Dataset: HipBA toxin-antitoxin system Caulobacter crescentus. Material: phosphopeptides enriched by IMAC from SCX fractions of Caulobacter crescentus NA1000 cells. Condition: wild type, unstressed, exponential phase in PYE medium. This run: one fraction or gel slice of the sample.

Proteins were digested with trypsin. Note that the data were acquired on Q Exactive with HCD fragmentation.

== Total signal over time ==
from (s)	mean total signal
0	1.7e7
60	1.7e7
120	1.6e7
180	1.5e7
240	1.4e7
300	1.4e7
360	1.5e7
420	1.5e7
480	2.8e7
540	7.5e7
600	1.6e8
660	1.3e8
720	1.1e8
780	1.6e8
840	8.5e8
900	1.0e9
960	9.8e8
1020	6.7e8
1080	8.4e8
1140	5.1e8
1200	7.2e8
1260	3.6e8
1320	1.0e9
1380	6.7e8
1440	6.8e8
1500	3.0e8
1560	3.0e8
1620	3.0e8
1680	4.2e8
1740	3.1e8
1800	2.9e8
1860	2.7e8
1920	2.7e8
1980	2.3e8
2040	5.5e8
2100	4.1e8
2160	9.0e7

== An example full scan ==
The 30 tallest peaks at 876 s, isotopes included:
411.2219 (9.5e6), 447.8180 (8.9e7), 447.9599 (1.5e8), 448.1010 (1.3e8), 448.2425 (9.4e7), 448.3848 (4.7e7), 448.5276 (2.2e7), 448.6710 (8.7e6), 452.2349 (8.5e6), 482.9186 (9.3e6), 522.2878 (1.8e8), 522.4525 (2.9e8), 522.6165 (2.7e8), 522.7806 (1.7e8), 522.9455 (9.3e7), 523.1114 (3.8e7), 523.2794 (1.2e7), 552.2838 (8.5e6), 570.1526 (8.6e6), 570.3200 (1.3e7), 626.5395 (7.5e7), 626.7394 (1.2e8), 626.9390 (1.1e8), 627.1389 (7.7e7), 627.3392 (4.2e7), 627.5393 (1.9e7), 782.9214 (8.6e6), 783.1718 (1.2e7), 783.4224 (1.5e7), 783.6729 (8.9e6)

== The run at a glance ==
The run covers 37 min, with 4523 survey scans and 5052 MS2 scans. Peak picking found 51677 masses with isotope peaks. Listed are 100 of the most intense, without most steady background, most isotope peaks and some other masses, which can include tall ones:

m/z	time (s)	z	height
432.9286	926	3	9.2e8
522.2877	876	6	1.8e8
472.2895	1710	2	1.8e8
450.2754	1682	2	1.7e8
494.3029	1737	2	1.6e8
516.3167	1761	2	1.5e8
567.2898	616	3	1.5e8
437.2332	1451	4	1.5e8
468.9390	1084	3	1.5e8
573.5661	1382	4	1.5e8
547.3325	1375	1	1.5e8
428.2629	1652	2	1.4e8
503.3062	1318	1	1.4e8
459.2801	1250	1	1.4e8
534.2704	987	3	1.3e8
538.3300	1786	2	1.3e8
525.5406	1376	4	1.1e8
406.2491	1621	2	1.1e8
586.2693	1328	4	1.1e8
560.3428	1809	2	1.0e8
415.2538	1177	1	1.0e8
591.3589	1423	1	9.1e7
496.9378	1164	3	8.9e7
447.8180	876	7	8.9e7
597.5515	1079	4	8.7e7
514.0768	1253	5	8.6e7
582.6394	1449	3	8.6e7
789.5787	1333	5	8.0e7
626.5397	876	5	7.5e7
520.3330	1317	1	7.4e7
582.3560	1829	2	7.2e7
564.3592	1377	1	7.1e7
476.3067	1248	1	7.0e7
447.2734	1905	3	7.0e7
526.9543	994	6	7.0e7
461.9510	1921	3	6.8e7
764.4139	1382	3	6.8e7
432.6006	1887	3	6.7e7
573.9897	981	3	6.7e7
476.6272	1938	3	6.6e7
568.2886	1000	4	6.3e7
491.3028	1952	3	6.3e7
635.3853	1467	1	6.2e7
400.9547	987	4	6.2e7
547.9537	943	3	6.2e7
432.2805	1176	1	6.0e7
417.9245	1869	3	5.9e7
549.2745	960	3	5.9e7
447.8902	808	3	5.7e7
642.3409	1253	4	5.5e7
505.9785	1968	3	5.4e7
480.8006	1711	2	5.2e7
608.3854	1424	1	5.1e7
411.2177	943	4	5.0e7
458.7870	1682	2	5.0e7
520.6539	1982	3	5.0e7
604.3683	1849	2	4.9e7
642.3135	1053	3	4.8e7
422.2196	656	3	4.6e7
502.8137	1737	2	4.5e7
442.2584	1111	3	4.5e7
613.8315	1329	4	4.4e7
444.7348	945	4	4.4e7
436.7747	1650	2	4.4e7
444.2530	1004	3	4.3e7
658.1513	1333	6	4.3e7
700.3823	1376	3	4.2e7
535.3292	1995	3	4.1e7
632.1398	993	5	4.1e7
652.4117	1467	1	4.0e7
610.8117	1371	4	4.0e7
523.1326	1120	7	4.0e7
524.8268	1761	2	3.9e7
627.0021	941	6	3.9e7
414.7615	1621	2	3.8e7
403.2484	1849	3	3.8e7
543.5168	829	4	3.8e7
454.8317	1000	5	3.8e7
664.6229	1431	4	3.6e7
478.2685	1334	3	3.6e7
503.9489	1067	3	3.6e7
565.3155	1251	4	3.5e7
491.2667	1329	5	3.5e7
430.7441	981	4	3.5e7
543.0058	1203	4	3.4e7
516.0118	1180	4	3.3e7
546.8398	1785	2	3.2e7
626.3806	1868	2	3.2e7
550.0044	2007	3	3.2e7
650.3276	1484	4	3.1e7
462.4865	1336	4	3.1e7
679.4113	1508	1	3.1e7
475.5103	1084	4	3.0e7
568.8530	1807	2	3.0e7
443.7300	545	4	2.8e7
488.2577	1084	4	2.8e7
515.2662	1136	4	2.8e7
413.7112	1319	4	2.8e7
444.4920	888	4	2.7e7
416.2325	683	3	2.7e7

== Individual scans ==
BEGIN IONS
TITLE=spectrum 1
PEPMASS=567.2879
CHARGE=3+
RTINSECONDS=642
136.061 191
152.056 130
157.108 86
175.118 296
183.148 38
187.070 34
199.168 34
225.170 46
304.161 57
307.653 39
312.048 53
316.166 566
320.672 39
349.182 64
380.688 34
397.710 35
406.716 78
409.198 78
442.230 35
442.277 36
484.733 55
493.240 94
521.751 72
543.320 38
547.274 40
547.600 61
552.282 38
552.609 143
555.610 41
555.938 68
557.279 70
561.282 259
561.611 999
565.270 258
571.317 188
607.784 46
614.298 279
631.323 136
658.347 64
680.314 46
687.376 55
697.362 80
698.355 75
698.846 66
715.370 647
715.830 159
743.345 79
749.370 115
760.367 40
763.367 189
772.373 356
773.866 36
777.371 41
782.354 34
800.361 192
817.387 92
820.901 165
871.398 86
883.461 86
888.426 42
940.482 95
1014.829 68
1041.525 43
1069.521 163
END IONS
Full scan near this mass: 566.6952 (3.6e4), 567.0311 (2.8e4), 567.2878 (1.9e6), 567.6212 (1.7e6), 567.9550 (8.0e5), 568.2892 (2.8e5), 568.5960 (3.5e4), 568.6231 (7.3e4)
Fragment matches: 175.118 = y(1) +R | 304.161 = y(2) +E | 631.323 = y(6) | 316.166 = y(6) 2+ | 760.367 = y(7) +E | 380.688 = y(7) 2+ | 817.387 = y(8) +G | 409.198 = y(8) 2+ | 888.426 = y(9) +A | 493.240 = y(10) 2+ +P | 521.751 = y(11) 2+ +G | 565.270 = y(12) 2+ +S | 680.314 = y(14) 2+ +TE | 715.830 = y(15) 2+ +A | 772.373 = y(16) 2+ +L | 442.277 = b(4) | 571.317 = b(5) +E | 658.347 = b(6) +S | 715.370 = b(7) +G | 406.716 = b(8) 2+ +P | 883.461 = b(9) +A | 442.230 = b(9) 2+ | 940.482 = b(10) +G | 1069.521 = b(11) +E | 698.846 = b(15) 2+ | 763.367 = b(16) 2+ +E | 157.108 = y(1)-H2O | 557.279 = y(5)-NH3 | 614.298 = y(6)-NH3 | 307.653 = y(6)-NH3 2+ | 743.345 = y(7)-NH3 | 800.361 = y(8)-NH3 | 871.398 = y(9)-NH3 | 484.733 = y(10)-NH3 2+ | 320.672 = b(6)-H2O 2+ | 697.362 = b(7)-H2O | 349.182 = b(7)-H2O 2+ | 397.710 = b(8)-H2O 2+ | 543.320 = a(5) | 687.376 = a(7) | 1041.525 = a(11) | 561.282 = p-H2O 3+ | 561.611 = p-NH3 3+ | 187.070 = internal GE
Suggested sequence: RLATESGPAGEGGGRER
Assignment confidence: secure

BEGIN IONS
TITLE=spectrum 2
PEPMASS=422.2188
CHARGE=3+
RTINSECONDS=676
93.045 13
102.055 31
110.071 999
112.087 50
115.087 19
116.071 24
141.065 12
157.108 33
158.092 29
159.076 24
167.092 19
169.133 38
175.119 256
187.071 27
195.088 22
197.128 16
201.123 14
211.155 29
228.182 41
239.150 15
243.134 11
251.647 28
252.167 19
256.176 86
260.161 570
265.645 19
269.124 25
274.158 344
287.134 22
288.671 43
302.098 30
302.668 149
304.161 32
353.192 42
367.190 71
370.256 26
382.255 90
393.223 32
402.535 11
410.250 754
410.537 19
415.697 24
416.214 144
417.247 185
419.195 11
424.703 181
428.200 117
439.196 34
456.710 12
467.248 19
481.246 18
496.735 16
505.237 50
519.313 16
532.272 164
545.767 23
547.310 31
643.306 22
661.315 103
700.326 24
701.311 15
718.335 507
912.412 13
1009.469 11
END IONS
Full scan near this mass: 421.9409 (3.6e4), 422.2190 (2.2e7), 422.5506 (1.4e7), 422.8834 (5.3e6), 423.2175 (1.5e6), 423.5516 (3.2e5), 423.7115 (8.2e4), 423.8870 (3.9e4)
Fragment matches: 175.119 = y(1) +R | 304.161 = y(2) +E | 417.247 = y(3) +L | 532.272 = y(4) +D | 661.315 = y(5) +E | 718.335 = y(6) +G | 428.200 = y(7) 2+ +H | 912.412 = y(8) +G | 456.710 = y(8) 2+ | 1009.469 = y(9) +P | 505.237 = y(9) 2+ | 256.176 = b(2) +RV | 410.250 = b(4) +PG | 547.310 = b(5) +H | 274.158 = b(5) 2+ | 302.668 = b(6) 2+ +G | 367.190 = b(7) 2+ +E | 424.703 = b(8) 2+ +D | 481.246 = b(9) 2+ +L | 545.767 = b(10) 2+ +E | 157.108 = y(1)-H2O | 158.092 = y(1)-NH3 | 287.134 = y(2)-NH3 | 643.306 = y(5)-H2O | 700.326 = y(6)-H2O | 701.311 = y(6)-NH3 | 419.195 = y(7)-H2O 2+ | 239.150 = b(2)-NH3 | 393.223 = b(4)-NH3 | 265.645 = b(5)-NH3 2+ | 415.697 = b(8)-H2O 2+ | 228.182 = a(2) | 382.255 = a(4) | 519.313 = a(5) | 416.214 = p-H2O 3+ | 159.076 = internal GE-CO | 167.092 = internal GH-CO | 169.133 = internal VP-CO | 187.071 = internal GE | 195.088 = internal GH | 197.128 = internal VP | 243.134 = internal LE | 302.098 = internal GED | 102.055 = E immonium | 110.071 = H immonium | 112.087 = R-NH3 immonium
Suggested sequence: RVPGHGEDLER
Assignment confidence: secure

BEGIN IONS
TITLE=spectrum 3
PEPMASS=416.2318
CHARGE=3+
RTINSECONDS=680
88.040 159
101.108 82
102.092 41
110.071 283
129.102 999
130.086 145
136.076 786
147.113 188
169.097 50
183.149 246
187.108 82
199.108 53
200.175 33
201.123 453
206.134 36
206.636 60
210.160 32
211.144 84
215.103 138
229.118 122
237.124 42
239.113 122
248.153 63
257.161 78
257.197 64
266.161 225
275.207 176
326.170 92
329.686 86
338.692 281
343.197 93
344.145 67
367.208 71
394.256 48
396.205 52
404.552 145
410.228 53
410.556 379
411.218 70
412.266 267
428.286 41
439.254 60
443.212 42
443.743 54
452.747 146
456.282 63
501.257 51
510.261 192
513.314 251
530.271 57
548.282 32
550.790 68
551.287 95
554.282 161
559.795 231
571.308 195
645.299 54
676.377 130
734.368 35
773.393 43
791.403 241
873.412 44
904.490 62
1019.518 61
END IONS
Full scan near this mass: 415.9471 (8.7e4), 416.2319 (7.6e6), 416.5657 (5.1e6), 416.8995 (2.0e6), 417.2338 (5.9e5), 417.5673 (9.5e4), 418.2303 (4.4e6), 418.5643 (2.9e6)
Fragment matches: 147.113 = y(1) +K | 275.207 = y(2) +K | 412.266 = y(3) +H | 206.636 = y(3) 2+ | 513.314 = y(4) +T | 257.161 = y(4) 2+ | 676.377 = y(5) +Y | 338.692 = y(5) 2+ | 791.403 = y(6) +D | 396.205 = y(6) 2+ | 904.490 = y(7) +I | 452.747 = y(7) 2+ | 1019.518 = y(8) +D | 510.261 = y(8) 2+ | 559.795 = y(9) 2+ +V | 343.197 = b(3) +KVD | 456.282 = b(4) +I | 571.308 = b(5) +D | 734.368 = b(6) +Y | 550.790 = b(9) 2+ +THK | 129.102 = y(1)-H2O | 130.086 = y(1)-NH3 | 257.197 = y(2)-H2O | 394.256 = y(3)-H2O | 248.153 = y(4)-H2O 2+ | 329.686 = y(5)-H2O 2+ | 773.393 = y(6)-H2O | 443.743 = y(7)-H2O 2+ | 501.257 = y(8)-H2O 2+ | 551.287 = y(9)-NH3 2+ | 210.160 = b(2)-H2O | 211.144 = b(2)-NH3 | 326.170 = b(3)-NH3 | 439.254 = b(4)-NH3 | 554.282 = b(5)-NH3 | 101.108 = a(1) | 200.175 = a(2) | 428.286 = a(4) | 410.228 = p-H2O 3+ | 410.556 = p-NH3 3+ | 187.108 = internal VD-CO | 201.123 = internal DI-CO | 215.103 = internal VD | 229.118 = internal DI | 239.113 = internal TH | 266.161 = internal HK | 344.145 = internal DID | 367.208 = internal THK | 443.212 = internal VDID | 530.271 = internal YTHK | 88.040 = D immonium | 110.071 = H immonium | 136.076 = Y immonium
Suggested sequence: KVDIDYTHKK
Assignment confidence: secure

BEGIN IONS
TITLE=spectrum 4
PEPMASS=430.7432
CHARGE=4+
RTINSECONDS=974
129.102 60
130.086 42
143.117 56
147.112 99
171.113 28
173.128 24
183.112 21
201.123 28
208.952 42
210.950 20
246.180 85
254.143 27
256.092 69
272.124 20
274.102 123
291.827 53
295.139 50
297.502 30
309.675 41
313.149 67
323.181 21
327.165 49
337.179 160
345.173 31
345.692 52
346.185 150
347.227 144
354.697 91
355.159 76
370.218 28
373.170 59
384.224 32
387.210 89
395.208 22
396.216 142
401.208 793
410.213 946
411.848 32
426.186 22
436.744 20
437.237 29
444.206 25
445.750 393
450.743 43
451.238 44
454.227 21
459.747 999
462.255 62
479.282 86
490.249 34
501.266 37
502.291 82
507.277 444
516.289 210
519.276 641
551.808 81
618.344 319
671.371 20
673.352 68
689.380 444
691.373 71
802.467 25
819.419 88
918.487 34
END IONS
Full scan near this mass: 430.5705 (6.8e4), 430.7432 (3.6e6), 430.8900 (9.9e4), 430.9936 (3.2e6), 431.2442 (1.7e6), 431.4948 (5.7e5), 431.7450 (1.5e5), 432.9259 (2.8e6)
Fragment matches: 147.112 = y(1) +K | 246.180 = y(2) +V | 347.227 = y(3) +T | 462.255 = y(4) +D | 519.276 = y(5) +G | 618.344 = y(6) +V | 309.675 = y(6) 2+ | 689.380 = y(7) +A | 802.467 = y(8) +L | 370.218 = b(3) +RVN | 507.277 = b(4) +H | 254.143 = b(4) 2+ | 346.185 = b(6) 2+ +PS | 819.419 = b(7) +Q | 410.213 = b(7) 2+ | 918.487 = b(8) +V | 459.747 = b(8) 2+ | 516.289 = b(9) 2+ +L | 551.808 = b(10) 2+ +A | 129.102 = y(1)-H2O | 130.086 = y(1)-NH3 | 501.266 = y(5)-H2O | 671.371 = y(7)-H2O | 490.249 = b(4)-NH3 | 673.352 = b(6)-H2O | 337.179 = b(6)-H2O 2+ | 401.208 = b(7)-H2O 2+ | 450.743 = b(8)-H2O 2+ | 451.238 = b(8)-NH3 2+ | 479.282 = a(4) | 143.117 = internal AV-CO | 171.113 = internal AV | 173.128 = internal TV-CO | 183.112 = internal TV-H2O | 201.123 = internal TV | 256.092 = internal GDT-H2O | 272.124 = internal VGD | 274.102 = internal GDT | 295.139 = internal PSQ-H2O | 313.149 = internal PSQ | 373.170 = internal VGDT
Suggested sequence: RVNHPSQVLAVGDTVK
Assignment confidence: secure

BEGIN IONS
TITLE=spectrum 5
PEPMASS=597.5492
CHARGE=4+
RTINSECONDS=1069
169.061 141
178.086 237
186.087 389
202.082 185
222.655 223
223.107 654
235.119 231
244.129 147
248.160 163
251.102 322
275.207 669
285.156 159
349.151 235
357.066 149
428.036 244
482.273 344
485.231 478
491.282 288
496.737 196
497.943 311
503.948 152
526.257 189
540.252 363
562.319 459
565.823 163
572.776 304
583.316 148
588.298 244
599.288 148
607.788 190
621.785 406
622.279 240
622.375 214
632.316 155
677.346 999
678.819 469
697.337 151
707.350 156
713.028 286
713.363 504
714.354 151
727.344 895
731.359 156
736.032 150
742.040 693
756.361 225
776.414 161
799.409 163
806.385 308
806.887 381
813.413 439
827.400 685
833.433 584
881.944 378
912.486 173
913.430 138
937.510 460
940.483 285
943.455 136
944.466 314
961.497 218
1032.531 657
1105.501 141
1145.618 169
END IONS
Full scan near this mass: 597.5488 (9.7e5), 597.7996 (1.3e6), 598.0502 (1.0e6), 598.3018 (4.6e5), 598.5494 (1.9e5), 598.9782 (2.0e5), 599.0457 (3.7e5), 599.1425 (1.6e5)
Fragment matches: 275.207 = y(2) +KK | 491.282 = y(4) +TD | 562.319 = y(5) +A | 677.346 = y(6) +D | 776.414 = y(7) +V | 833.433 = y(8) +G | 961.497 = y(9) +Q | 1032.531 = y(10) +A | 1145.618 = y(11) +I | 813.413 = y(16) 2+ | 881.944 = y(17) 2+ +H | 588.298 = y(17) 3+ | 713.028 = y(20) 3+ +NFL | 742.040 = y(21) 3+ +S | 251.102 = b(2) +YS | 1105.501 = b(10) | 621.785 = b(11) 2+ +H | 806.385 = b(15) 2+ | 913.430 = b(17) 2+ +VD | 944.466 = y(9)-NH3 | 223.107 = a(2) | 186.087 = internal GQ | 202.082 = internal SN | 244.129 = internal DK | 285.156 = internal QGV | 349.151 = internal SNF | 713.363 = y(20) 3+ isotope | 806.887 = b(15) 2+ isotope
Suggested sequence: YSNFLHGQSAHIAQGVDATDKK
Assignment confidence: secure

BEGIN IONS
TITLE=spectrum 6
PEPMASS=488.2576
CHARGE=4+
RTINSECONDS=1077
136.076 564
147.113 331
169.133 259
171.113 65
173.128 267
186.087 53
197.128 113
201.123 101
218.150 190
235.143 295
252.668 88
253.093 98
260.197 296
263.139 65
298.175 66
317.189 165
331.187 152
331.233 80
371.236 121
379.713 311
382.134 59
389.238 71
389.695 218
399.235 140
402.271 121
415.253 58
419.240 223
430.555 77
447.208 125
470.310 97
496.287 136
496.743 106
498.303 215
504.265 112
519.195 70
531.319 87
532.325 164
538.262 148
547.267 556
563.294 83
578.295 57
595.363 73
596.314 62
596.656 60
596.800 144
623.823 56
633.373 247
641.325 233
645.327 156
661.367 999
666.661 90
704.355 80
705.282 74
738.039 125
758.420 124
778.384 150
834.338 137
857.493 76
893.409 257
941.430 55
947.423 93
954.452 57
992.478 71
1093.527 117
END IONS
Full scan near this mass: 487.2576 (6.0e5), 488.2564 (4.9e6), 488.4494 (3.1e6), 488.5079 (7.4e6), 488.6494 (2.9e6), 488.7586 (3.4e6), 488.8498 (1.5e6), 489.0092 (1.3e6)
Fragment matches: 147.113 = y(1) +K | 260.197 = y(2) +L | 389.238 = y(3) +E | 504.265 = y(4) +D | 641.325 = y(5) +H | 778.384 = y(6) +H | 389.695 = y(6) 2+ | 893.409 = y(7) +D | 447.208 = y(7) 2+ | 992.478 = y(8) +V | 496.743 = y(8) 2+ | 1093.527 = y(9) +T | 547.267 = y(9) 2+ | 596.800 = y(10) 2+ +V | 645.327 = y(11) 2+ +P | 430.555 = y(11) 3+ | 563.294 = y(14) 3+ +RLE | 596.314 = y(15) 3+ +V | 263.139 = b(2) +YV | 419.240 = b(3) +R | 532.325 = b(4) +L | 661.367 = b(5) +E | 331.187 = b(5) 2+ | 758.420 = b(6) +P | 379.713 = b(6) 2+ | 857.493 = b(7) +V | 538.262 = y(9)-H2O 2+ | 235.143 = a(2) | 633.373 = a(5) | 169.133 = internal PV-CO | 173.128 = internal VT-CO | 197.128 = internal PV | 201.123 = internal VT | 253.093 = internal DH | 298.175 = internal PVT | 382.134 = internal HDE | 399.235 = internal RLE | 496.287 = internal RLEP | 498.303 = internal VRLE | 519.195 = internal HHDE | 136.076 = Y immonium
Suggested sequence: YVRLEPVTVDHHDELK
Assignment confidence: secure

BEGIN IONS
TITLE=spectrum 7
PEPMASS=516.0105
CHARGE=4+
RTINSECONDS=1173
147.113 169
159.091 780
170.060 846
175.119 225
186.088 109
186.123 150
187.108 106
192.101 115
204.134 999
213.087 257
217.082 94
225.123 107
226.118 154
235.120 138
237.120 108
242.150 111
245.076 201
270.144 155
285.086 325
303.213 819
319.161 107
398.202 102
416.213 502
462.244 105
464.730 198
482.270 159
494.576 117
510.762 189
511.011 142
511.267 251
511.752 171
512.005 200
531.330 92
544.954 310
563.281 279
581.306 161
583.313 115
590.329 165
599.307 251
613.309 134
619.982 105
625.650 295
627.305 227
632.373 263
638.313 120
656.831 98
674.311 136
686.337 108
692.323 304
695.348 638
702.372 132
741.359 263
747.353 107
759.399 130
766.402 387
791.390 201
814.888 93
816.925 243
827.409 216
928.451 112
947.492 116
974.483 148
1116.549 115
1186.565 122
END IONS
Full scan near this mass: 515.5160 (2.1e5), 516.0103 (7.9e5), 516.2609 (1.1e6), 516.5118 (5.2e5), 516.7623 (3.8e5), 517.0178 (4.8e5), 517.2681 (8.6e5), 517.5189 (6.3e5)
Fragment matches: 147.113 = y(1) +K | 204.134 = y(2) +G | 319.161 = y(3) +D | 416.213 = y(4) +P | 563.281 = y(5) +F | 692.323 = y(6) +E | 791.390 = y(7) +V | 928.451 = y(8) +H | 464.730 = y(8) 2+ | 695.348 = y(12) 2+ | 759.399 = y(13) 2+ +K | 625.650 = y(16) 3+ +DEI | 186.123 = y(2)-H2O | 187.108 = y(2)-NH3 | 398.202 = y(4)-H2O | 674.311 = y(6)-H2O | 638.313 = y(11)-NH3 2+ | 686.337 = y(12)-H2O 2+ | 1116.549 = b(9)-NH3 | 627.305 = b(10)-NH3 2+ | 741.359 = b(12)-NH3 2+ | 814.888 = b(13)-NH3 2+ | 511.752 = p-NH3 4+ | 213.087 = internal PD | 217.082 = internal DE-CO | 226.118 = internal PQ | 245.076 = internal DE | 462.244 = internal PQVH | 599.307 = internal PQVHH | 159.091 = W immonium | 512.005 = p-NH3 4+ isotope
Suggested sequence: WDEIKPQVHHVEFPDGK
Assignment confidence: secure

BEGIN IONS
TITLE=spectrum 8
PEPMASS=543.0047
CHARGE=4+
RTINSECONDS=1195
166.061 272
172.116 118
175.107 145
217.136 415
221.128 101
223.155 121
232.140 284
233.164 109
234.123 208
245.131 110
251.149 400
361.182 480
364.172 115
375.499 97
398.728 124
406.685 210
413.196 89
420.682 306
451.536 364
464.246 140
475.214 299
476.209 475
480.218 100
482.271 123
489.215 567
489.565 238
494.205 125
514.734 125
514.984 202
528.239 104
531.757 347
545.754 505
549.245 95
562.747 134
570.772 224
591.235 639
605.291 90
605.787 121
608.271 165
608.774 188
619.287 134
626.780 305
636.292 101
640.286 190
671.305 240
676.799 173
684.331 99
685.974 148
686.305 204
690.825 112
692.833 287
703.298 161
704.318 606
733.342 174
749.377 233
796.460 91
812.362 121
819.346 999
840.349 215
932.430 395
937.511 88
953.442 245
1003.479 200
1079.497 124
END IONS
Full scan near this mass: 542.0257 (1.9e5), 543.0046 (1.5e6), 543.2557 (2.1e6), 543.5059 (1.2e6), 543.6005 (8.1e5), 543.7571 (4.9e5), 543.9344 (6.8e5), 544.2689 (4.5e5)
Fragment matches: 232.140 = y(2) +GR | 361.182 = y(3) +E | 476.209 = y(4) +D | 591.235 = y(5) +D | 704.318 = y(6) +L | 819.346 = y(7) +D | 932.430 = y(8) +L | 1079.497 = y(9) +F | 640.286 = y(17) 3+ | 685.974 = y(18) 3+ +H | 514.734 = y(18) 4+ | 251.149 = b(2) +IH | 953.442 = b(9) | 545.754 = b(10) 2+ +H | 364.172 = b(10) 3+ | 619.287 = b(11) 2+ +F | 413.196 = b(11) 3+ | 733.342 = b(13) 2+ +LD | 686.305 = y(6)-H2O | 223.155 = a(2) | 514.984 = y(18) 4+ isotope
Suggested sequence: IHGTDRDSAHFLDLDDEGR
Assignment confidence: secure

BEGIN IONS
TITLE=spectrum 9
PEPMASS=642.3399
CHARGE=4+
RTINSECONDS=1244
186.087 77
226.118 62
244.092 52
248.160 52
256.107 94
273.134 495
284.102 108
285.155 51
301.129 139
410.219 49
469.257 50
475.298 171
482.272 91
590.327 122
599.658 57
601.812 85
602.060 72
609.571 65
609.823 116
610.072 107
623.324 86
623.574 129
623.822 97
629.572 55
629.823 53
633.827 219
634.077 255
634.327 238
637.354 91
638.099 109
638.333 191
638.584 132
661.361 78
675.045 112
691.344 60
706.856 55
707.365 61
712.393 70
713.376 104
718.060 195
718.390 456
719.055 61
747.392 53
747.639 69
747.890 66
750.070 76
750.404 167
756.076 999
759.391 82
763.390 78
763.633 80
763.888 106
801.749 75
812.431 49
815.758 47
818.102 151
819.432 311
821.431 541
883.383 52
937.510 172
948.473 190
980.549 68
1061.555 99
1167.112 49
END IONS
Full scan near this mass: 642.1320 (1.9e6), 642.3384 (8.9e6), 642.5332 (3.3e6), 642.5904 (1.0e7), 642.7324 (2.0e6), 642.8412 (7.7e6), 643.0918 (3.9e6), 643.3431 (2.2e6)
Fragment matches: 475.298 = y(4) | 590.327 = y(5) +D | 661.361 = y(6) +A | 718.390 = y(7) +G | 819.432 = y(8) +T | 410.219 = y(8) 2+ | 948.473 = y(9) +E | 1061.555 = y(10) +I | 599.658 = y(16) 3+ | 637.354 = y(17) 3+ +I | 675.045 = y(18) 3+ +L | 718.060 = y(19) 3+ +E | 756.076 = y(20) 3+ +N | 818.102 = y(21) 3+ +W | 301.129 = b(2) +NW | 763.888 = y(14)-NH3 2+ | 284.102 = b(2)-NH3 | 273.134 = a(2) | 226.118 = internal PQ | 244.092 = internal NE
Suggested sequence: NWNELIRPEKPQIETGADATRK
Assignment confidence: secure

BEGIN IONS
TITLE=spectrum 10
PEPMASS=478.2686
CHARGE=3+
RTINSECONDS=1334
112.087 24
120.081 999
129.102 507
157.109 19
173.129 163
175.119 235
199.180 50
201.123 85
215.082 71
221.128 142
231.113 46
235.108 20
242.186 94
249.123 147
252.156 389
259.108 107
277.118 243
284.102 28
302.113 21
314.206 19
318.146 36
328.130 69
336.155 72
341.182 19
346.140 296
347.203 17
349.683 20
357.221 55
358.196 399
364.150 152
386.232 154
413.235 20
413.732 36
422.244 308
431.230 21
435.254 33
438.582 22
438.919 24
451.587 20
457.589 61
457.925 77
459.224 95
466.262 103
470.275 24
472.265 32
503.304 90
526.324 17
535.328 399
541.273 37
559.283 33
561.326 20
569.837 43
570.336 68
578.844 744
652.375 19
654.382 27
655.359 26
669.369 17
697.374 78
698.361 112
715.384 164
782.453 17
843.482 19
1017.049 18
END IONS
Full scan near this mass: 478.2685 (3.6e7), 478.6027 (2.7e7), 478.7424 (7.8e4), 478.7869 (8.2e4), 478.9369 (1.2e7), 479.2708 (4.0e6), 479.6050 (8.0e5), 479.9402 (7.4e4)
Fragment matches: 175.119 = y(1) +R | 503.304 = y(4) +ATR | 252.156 = y(4) 2+ | 715.384 = y(6) +PD | 358.196 = y(6) 2+ | 843.482 = y(7) +K | 422.244 = y(7) 2+ | 535.328 = y(9) 2+ +II | 357.221 = y(9) 3+ | 578.844 = y(10) 2+ +S | 386.232 = y(10) 3+ | 652.375 = y(11) 2+ +F | 435.254 = y(11) 3+ | 277.118 = b(2) +[+27.9949]-TF | 364.150 = b(3) +S | 157.109 = y(1)-H2O | 697.374 = y(6)-H2O | 698.361 = y(6)-NH3 | 349.683 = y(6)-NH3 2+ | 413.235 = y(7)-H2O 2+ | 413.732 = y(7)-NH3 2+ | 470.275 = y(8)-NH3 2+ | 526.324 = y(9)-H2O 2+ | 569.837 = y(10)-H2O 2+ | 570.336 = y(10)-NH3 2+ | 259.108 = b(2)-H2O | 346.140 = b(3)-H2O | 459.224 = b(4)-H2O | 249.123 = a(2) | 336.155 = a(3) | 472.265 = p-H2O 3+ | 173.129 = internal SI-CO | 201.123 = internal SI | 235.108 = internal FS | 242.186 = internal IK | 314.206 = internal SII | 341.182 = internal KPD | 541.273 = internal PDATR | 112.087 = R-NH3 immonium | 120.081 = F immonium
Suggested sequence: [+27.9949]-TFSIIKPDATRR
Assignment confidence: probable

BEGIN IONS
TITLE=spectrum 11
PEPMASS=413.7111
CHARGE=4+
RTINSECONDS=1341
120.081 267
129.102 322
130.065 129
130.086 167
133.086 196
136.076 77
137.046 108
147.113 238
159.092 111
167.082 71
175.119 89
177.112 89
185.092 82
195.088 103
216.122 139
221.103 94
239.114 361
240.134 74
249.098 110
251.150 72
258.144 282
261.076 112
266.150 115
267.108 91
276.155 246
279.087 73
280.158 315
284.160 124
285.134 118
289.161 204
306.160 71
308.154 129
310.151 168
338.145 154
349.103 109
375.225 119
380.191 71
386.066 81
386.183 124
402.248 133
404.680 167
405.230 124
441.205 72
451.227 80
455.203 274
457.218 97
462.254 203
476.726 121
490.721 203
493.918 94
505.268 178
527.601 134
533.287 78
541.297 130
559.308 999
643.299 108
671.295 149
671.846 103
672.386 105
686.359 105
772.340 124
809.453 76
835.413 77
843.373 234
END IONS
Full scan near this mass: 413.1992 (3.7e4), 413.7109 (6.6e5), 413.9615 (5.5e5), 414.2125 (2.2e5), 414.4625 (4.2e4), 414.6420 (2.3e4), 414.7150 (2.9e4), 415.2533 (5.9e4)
Fragment matches: 147.113 = y(1) +K | 276.155 = y(2) +E | 375.225 = y(3) +V | 462.254 = y(4) +S | 559.308 = y(5) +P | 280.158 = y(5) 2+ | 672.386 = y(6) +L | 809.453 = y(7) +H | 405.230 = y(7) 2+ | 505.268 = y(9) 2+ +AE | 671.846 = y(11) 2+ +FW | 493.918 = y(12) 3+ +H | 527.601 = y(13) 3+ +T | 310.151 = b(3) +ATH | 457.218 = b(4) +F | 643.299 = b(5) +W | 843.373 = b(7) +AE | 490.721 = b(8) 2+ +H | 129.102 = y(1)-H2O | 130.086 = y(1)-NH3 | 258.144 = y(2)-H2O | 541.297 = y(5)-H2O | 167.082 = internal PS-H2O | 185.092 = internal PS | 221.103 = internal TH-H2O | 239.114 = internal TH | 249.098 = internal EH-H2O | 251.150 = internal HL | 266.150 = internal PSV-H2O | 267.108 = internal EH | 284.160 = internal PSV | 285.134 = internal HF | 338.145 = internal AEH | 380.191 = internal EHL | 386.183 = internal THF | 451.227 = internal AEHL | 120.081 = F immonium | 159.092 = W immonium
Suggested sequence: ATHFWAEHLPSVEK
Assignment confidence: secure

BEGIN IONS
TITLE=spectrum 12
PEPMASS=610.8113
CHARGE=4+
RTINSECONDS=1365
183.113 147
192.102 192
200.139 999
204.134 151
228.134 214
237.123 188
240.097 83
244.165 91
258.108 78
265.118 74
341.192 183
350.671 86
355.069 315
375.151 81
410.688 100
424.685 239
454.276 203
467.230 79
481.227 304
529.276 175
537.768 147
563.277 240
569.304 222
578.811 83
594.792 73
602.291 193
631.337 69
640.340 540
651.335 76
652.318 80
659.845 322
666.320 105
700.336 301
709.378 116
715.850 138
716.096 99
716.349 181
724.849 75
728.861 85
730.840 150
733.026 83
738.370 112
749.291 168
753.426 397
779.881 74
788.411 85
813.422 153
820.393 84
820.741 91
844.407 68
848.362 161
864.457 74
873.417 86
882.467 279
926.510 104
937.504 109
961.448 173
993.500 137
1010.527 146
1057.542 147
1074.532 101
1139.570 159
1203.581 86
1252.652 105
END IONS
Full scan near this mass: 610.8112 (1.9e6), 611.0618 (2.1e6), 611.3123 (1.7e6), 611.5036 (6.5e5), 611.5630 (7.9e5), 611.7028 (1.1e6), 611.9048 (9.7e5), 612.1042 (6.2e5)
Fragment matches: 204.134 = y(2) +GK | 341.192 = y(3) +H | 454.276 = y(4) +L | 569.304 = y(5) +D | 640.340 = y(6) +A | 753.426 = y(7) +L | 882.467 = y(8) +E | 1010.527 = y(9) +Q | 1139.570 = y(10) +E | 1252.652 = y(11) +L | 738.370 = y(20) 3+ | 228.134 = b(2) +NI | 594.792 = b(11) 2+ | 651.335 = b(12) 2+ +L | 715.850 = b(13) 2+ +E | 779.881 = b(14) 2+ +Q | 844.407 = b(15) 2+ +E | 563.277 = b(15) 3+ | 864.457 = y(8)-H2O | 993.500 = y(9)-NH3 | 200.139 = a(2) | 240.097 = internal EQ-H2O | 258.108 = internal EQ | 716.349 = b(13) 2+ isotope
Suggested sequence: NISGTNHDHVLLEQELADLHGK
Assignment confidence: secure

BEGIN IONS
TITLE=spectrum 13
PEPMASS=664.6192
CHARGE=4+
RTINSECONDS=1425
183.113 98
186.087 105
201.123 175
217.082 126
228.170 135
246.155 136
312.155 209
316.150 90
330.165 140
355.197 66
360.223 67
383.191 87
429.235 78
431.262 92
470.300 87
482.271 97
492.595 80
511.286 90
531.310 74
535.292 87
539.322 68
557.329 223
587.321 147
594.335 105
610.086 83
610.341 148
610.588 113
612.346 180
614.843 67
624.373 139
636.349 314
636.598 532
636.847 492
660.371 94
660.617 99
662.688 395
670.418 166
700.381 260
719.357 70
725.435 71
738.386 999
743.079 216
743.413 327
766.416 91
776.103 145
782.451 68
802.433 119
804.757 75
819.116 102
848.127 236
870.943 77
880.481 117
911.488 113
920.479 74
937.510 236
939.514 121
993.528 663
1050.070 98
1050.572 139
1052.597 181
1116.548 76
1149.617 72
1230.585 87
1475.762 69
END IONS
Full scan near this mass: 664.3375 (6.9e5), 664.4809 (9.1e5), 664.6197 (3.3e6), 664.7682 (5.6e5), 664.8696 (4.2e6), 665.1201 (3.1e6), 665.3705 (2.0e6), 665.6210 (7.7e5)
Fragment matches: 360.223 = y(3) +NVK | 431.262 = y(4) +A | 531.310 = y(9) 2+ | 1475.762 = y(13) | 738.386 = y(13) 2+ | 492.595 = y(13) 3+ | 802.433 = y(14) 2+ +K | 535.292 = y(14) 3+ | 880.481 = y(16) 2+ +GV | 587.321 = y(16) 3+ | 993.528 = y(18) 2+ +PE | 662.688 = y(18) 3+ | 1050.070 = y(19) 2+ +L | 700.381 = y(19) 3+ | 743.079 = y(20) 3+ +K | 776.103 = y(21) 3+ +V | 819.116 = y(22) 3+ +E | 848.127 = y(23) 3+ +S | 636.349 = y(23) 4+ | 201.123 = b(2) +IS | 330.165 = b(3) +E | 429.235 = b(4) +V | 557.329 = b(5) +K | 670.418 = b(6) +L | 1052.597 = b(10) | 228.170 = y(2)-H2O | 183.113 = b(2)-H2O | 312.155 = b(3)-H2O | 539.322 = b(5)-H2O | 186.087 = internal AN | 217.082 = internal SE | 316.150 = internal SEV | 383.191 = internal PEGV | 470.300 = internal EVKL | 511.286 = internal PEGVK | 636.598 = y(23) 4+ isotope | 636.847 = y(23) 4+ 2nd isotope | 743.413 = y(20) 3+ isotope | 1050.572 = y(19) 2+ isotope
Suggested sequence: ISEVKLPEGVKPAMDRDFVIANVK
Assignment confidence: secure

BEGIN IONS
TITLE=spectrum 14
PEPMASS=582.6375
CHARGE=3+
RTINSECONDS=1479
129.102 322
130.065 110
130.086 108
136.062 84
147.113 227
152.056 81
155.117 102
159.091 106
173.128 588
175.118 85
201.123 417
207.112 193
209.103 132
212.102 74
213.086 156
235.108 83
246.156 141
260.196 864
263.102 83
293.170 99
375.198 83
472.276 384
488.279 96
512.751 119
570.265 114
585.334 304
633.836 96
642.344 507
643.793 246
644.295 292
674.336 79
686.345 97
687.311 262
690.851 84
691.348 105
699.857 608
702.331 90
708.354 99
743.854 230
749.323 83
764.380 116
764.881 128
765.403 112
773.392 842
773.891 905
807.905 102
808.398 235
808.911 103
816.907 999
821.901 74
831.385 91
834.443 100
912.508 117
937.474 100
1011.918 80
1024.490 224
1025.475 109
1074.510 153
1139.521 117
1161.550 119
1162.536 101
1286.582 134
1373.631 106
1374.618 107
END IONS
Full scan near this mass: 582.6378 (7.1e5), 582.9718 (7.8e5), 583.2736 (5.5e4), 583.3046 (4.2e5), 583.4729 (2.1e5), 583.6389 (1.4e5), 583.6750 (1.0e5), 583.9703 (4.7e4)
Fragment matches: 147.113 = y(1) +K | 260.196 = y(2) +I | 472.276 = y(4) +PD | 912.508 = y(7) +FRH | 642.344 = y(11) 2+ | 699.857 = y(12) 2+ +D | 773.392 = y(13) 2+ +F | 816.907 = y(14) 2+ +S | 201.123 = b(2) +LS | 686.345 = b(12) 2+ | 743.854 = b(13) 2+ +D | 129.102 = y(1)-H2O | 130.086 = y(1)-NH3 | 633.836 = y(11)-NH3 2+ | 690.851 = y(12)-H2O 2+ | 691.348 = y(12)-NH3 2+ | 764.380 = y(13)-H2O 2+ | 764.881 = y(13)-NH3 2+ | 807.905 = y(14)-H2O 2+ | 808.398 = y(14)-NH3 2+ | 173.128 = a(2) | 207.112 = internal SF-CO | 213.086 = internal PD | 235.108 = internal SF | 263.102 = internal FD | 773.891 = y(13) 2+ isotope
Suggested sequence: LSFDGNSLFRHPDIK
Assignment confidence: secure

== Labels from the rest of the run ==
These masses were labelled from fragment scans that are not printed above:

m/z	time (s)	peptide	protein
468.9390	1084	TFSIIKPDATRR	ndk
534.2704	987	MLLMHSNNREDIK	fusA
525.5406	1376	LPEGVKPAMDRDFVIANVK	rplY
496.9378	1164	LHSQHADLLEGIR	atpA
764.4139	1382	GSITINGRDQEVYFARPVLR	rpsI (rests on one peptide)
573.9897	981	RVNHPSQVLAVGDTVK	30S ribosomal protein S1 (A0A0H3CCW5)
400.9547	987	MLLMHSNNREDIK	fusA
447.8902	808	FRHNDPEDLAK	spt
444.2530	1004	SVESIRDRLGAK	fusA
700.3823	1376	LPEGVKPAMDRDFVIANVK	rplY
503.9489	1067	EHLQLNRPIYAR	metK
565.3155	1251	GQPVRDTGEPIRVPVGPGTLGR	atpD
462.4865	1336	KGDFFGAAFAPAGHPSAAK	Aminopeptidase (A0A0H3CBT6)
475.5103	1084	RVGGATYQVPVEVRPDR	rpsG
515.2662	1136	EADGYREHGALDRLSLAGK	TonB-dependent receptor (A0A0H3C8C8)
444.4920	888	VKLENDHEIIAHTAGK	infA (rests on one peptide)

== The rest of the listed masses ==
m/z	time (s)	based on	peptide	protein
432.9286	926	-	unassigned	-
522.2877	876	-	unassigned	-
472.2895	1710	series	likely a PEG-type polymer or detergent, in a series 44.026 Da apart in neutral mass	-
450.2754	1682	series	likely a PEG-type polymer or detergent, in a series 44.026 Da apart in neutral mass	-
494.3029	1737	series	likely a PEG-type polymer or detergent, in a series 44.026 Da apart in neutral mass	-
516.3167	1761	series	likely a PEG-type polymer or detergent, in a series 44.026 Da apart in neutral mass	-
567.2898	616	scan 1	RLATESGPAGEGGGRER	rpsC
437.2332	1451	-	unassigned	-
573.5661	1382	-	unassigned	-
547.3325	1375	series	likely a PEG-type polymer or detergent, in a series 44.026 Da apart in neutral mass	-
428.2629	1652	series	likely a PEG-type polymer or detergent, in a series 44.026 Da apart in neutral mass	-
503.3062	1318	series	likely a PEG-type polymer or detergent, in a series 44.026 Da apart in neutral mass	-
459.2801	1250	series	likely a PEG-type polymer or detergent, in a series 44.026 Da apart in neutral mass	-
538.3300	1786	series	likely a PEG-type polymer or detergent, in a series 44.026 Da apart in neutral mass	-
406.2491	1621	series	likely a PEG-type polymer or detergent, in a series 44.026 Da apart in neutral mass	-
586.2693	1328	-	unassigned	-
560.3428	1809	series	likely a PEG-type polymer or detergent, in a series 44.026 Da apart in neutral mass	-
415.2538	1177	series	likely a PEG-type polymer or detergent, in a series 44.026 Da apart in neutral mass	-
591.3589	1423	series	likely a PEG-type polymer or detergent, in a series 44.026 Da apart in neutral mass	-
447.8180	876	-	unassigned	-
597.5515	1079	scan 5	YSNFLHGQSAHIAQGVDATDKK	metK
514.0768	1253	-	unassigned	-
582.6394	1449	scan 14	LSFDGNSLFRHPDIK	sucC
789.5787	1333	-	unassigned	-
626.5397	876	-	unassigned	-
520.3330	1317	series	likely a PEG-type polymer or detergent, in a series 44.026 Da apart in neutral mass	-
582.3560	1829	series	likely a PEG-type polymer or detergent, in a series 44.026 Da apart in neutral mass	-
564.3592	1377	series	likely a PEG-type polymer or detergent, in a series 44.026 Da apart in neutral mass	-
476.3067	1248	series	likely a PEG-type polymer or detergent, in a series 44.026 Da apart in neutral mass	-
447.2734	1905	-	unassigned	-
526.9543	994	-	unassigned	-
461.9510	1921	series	likely a PEG-type polymer or detergent, in a series 44.026 Da apart in neutral mass	-
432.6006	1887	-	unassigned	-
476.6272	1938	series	likely a PEG-type polymer or detergent, in a series 44.026 Da apart in neutral mass	-
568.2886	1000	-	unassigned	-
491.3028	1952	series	likely a PEG-type polymer or detergent, in a series 44.026 Da apart in neutral mass	-
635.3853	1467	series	likely a PEG-type polymer or detergent, in a series 44.026 Da apart in neutral mass	-
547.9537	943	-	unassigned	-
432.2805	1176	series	likely a PEG-type polymer or detergent, in a series 44.026 Da apart in neutral mass	-
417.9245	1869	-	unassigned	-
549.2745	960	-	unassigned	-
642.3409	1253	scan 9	NWNELIRPEKPQIETGADATRK	rpoA
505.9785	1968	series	likely a PEG-type polymer or detergent, in a series 44.026 Da apart in neutral mass	-
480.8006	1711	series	likely a PEG-type polymer or detergent, in a series 44.026 Da apart in neutral mass	-
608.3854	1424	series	likely a PEG-type polymer or detergent, in a series 44.026 Da apart in neutral mass	-
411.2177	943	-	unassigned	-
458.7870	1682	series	likely a PEG-type polymer or detergent, in a series 44.026 Da apart in neutral mass	-
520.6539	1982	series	likely a PEG-type polymer or detergent, in a series 44.026 Da apart in neutral mass	-
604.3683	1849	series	likely a PEG-type polymer or detergent, in a series 44.026 Da apart in neutral mass	-
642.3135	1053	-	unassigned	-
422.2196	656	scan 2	RVPGHGEDLER	4-hydroxyphenylpyruvate dioxygenase (A0A0H3CB33)
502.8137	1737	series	likely a PEG-type polymer or detergent, in a series 44.026 Da apart in neutral mass	-
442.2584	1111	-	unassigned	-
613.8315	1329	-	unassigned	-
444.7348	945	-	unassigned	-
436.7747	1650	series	likely a PEG-type polymer or detergent, in a series 44.026 Da apart in neutral mass	-
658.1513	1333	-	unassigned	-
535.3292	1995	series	likely a PEG-type polymer or detergent, in a series 44.026 Da apart in neutral mass	-
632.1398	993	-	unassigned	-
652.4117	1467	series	likely a PEG-type polymer or detergent, in a series 44.026 Da apart in neutral mass	-
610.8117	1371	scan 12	NISGTNHDHVLLEQELADLHGK	5-aminolevulinate synthase (A0A0H3C6H4)
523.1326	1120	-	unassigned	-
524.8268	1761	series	likely a PEG-type polymer or detergent, in a series 44.026 Da apart in neutral mass	-
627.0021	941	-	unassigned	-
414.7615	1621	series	likely a PEG-type polymer or detergent, in a series 44.026 Da apart in neutral mass	-
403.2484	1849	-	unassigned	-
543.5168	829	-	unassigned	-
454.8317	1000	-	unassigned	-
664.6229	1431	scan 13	ISEVKLPEGVKPAMDRDFVIANVK	rplY
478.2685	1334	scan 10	[+27.9949]-TFSIIKPDATRR	ndk
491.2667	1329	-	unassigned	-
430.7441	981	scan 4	RVNHPSQVLAVGDTVK	30S ribosomal protein S1 (A0A0H3CCW5)
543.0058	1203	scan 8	IHGTDRDSAHFLDLDDEGR	Zinc dependent phospholipase C/S1-P1 nuclease-family protein (A0A0H3C6P5)
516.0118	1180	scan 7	WDEIKPQVHHVEFPDGK	ahcY
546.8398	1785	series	likely a PEG-type polymer or detergent, in a series 44.026 Da apart in neutral mass	-
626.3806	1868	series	likely a PEG-type polymer or detergent, in a series 44.026 Da apart in neutral mass	-
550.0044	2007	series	likely a PEG-type polymer or detergent, in a series 44.026 Da apart in neutral mass	-
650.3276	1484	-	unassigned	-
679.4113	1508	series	likely a PEG-type polymer or detergent, in a series 44.026 Da apart in neutral mass	-
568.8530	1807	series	likely a PEG-type polymer or detergent, in a series 44.026 Da apart in neutral mass	-
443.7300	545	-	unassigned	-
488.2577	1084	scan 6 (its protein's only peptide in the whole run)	YVRLEPVTVDHHDELK	Ribosomal-protein-alanine acetyltransferase (A0A0H3C652) (rests on one peptide)
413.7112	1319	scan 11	ATHFWAEHLPSVEK	Alpha/beta hydrolase family protein (A0A0H3C8L2)
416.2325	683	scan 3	KVDIDYTHKK	fusA

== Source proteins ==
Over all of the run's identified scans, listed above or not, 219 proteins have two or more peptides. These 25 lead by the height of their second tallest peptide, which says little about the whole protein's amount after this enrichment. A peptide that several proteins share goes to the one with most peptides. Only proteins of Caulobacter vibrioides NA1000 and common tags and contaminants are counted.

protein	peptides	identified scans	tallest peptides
Elongation factor G (fusA, B8H414)	7	20	1.3e8 4.3e7 2.7e7
Methionine adenosyltransferase (metK, A0A0H3C5U2)	7	15	8.7e7 3.6e7 1.3e7
Large ribosomal subunit protein bL25 (rplY, B8GZU9)	2	13	1.1e8 3.6e7
TonB-dependent outer membrane receptor ChvT (chvT, A0A0H3CCA6)	5	7	1.7e7 1.4e7 5.1e5
30S ribosomal protein S1 (CCNA_03702, A0A0H3CCW5)	8	15	6.7e7 1.3e7 3.6e6
Nucleoside diphosphate kinase (ndk, B8GW43)	4	9	1.5e8 1.2e7 9.4e5
2-oxoglutarate dehydrogenase E1 component (sucA, A0A0H3C4B5)	9	24	1.3e7 1.1e7 7.8e6
Bifunctional protein PutA (putA, A0A0H3C5Q1)	4	9	1.2e7 1.1e7 7.1e6
Orotate phosphoribosyltransferase (pyrE, B8H621)	2	5	1.6e7 1.1e7
Translation initiation factor IF-2 (infB, Q9AC25)	8	12	1.1e7 8.4e6 2.1e6
Alanine--tRNA ligase (alaS, Q9A5C1)	2	4	1.8e7 7.6e6
Metal-dependent hydrolase (CCNA_00695, A0A0H3C7L1)	4	9	1.1e7 7.5e6 6.2e6
Dihydroorotase (CCNA_00392, A0A0H3C5S1)	5	9	1.9e7 7.1e6 1.0e6
DNA-directed RNA polymerase subunit alpha (rpoA, B8H4F8)	4	14	5.5e7 6.7e6 3.6e6
Aspartate--tRNA(Asp/Asn) ligase (aspS, Q9A734)	3	6	7.6e6 6.2e6 8.8e4
non-specific protein-tyrosine kinase (CCNA_00163, A0A0H3C4L4)	2	4	1.0e7 6.1e6
DEAD-box RNA helicase-like protein (CCNA_01546, A0A0H3C896)	5	13	1.7e7 5.8e6 5.1e6
ATP synthase subunit beta (atpD, Q9A2V9)	3	6	3.5e7 5.3e6 2.0e6
DNA-directed RNA polymerase subunit beta' (rpoC, Q9AAU1)	9	14	2.2e7 4.9e6 1.0e6
ATP-dependent zinc metalloprotease FtsH (ftsH, B8H444)	3	3	1.2e7 4.6e6 1.1e5
MA superfamily peptidase (CCNA_01121, A0A0H3C5N3)	2	3	5.5e6 4.6e6
Citrate synthase (CCNA_01983, A0A0H3C985)	3	7	1.1e7 4.5e6 3.0e5
DNA-directed RNA polymerase subunit beta (rpoB, B8GZW7)	5	9	1.0e7 4.4e6 2.0e6
Ribonuclease E (rne, A0A0H3CAR6)	3	8	4.6e6 4.2e6 5.2e5
M61 glycyl aminopeptidase (CCNA_03146, A0A0H3CCH2)	3	6	8.4e6 4.2e6 3.5e6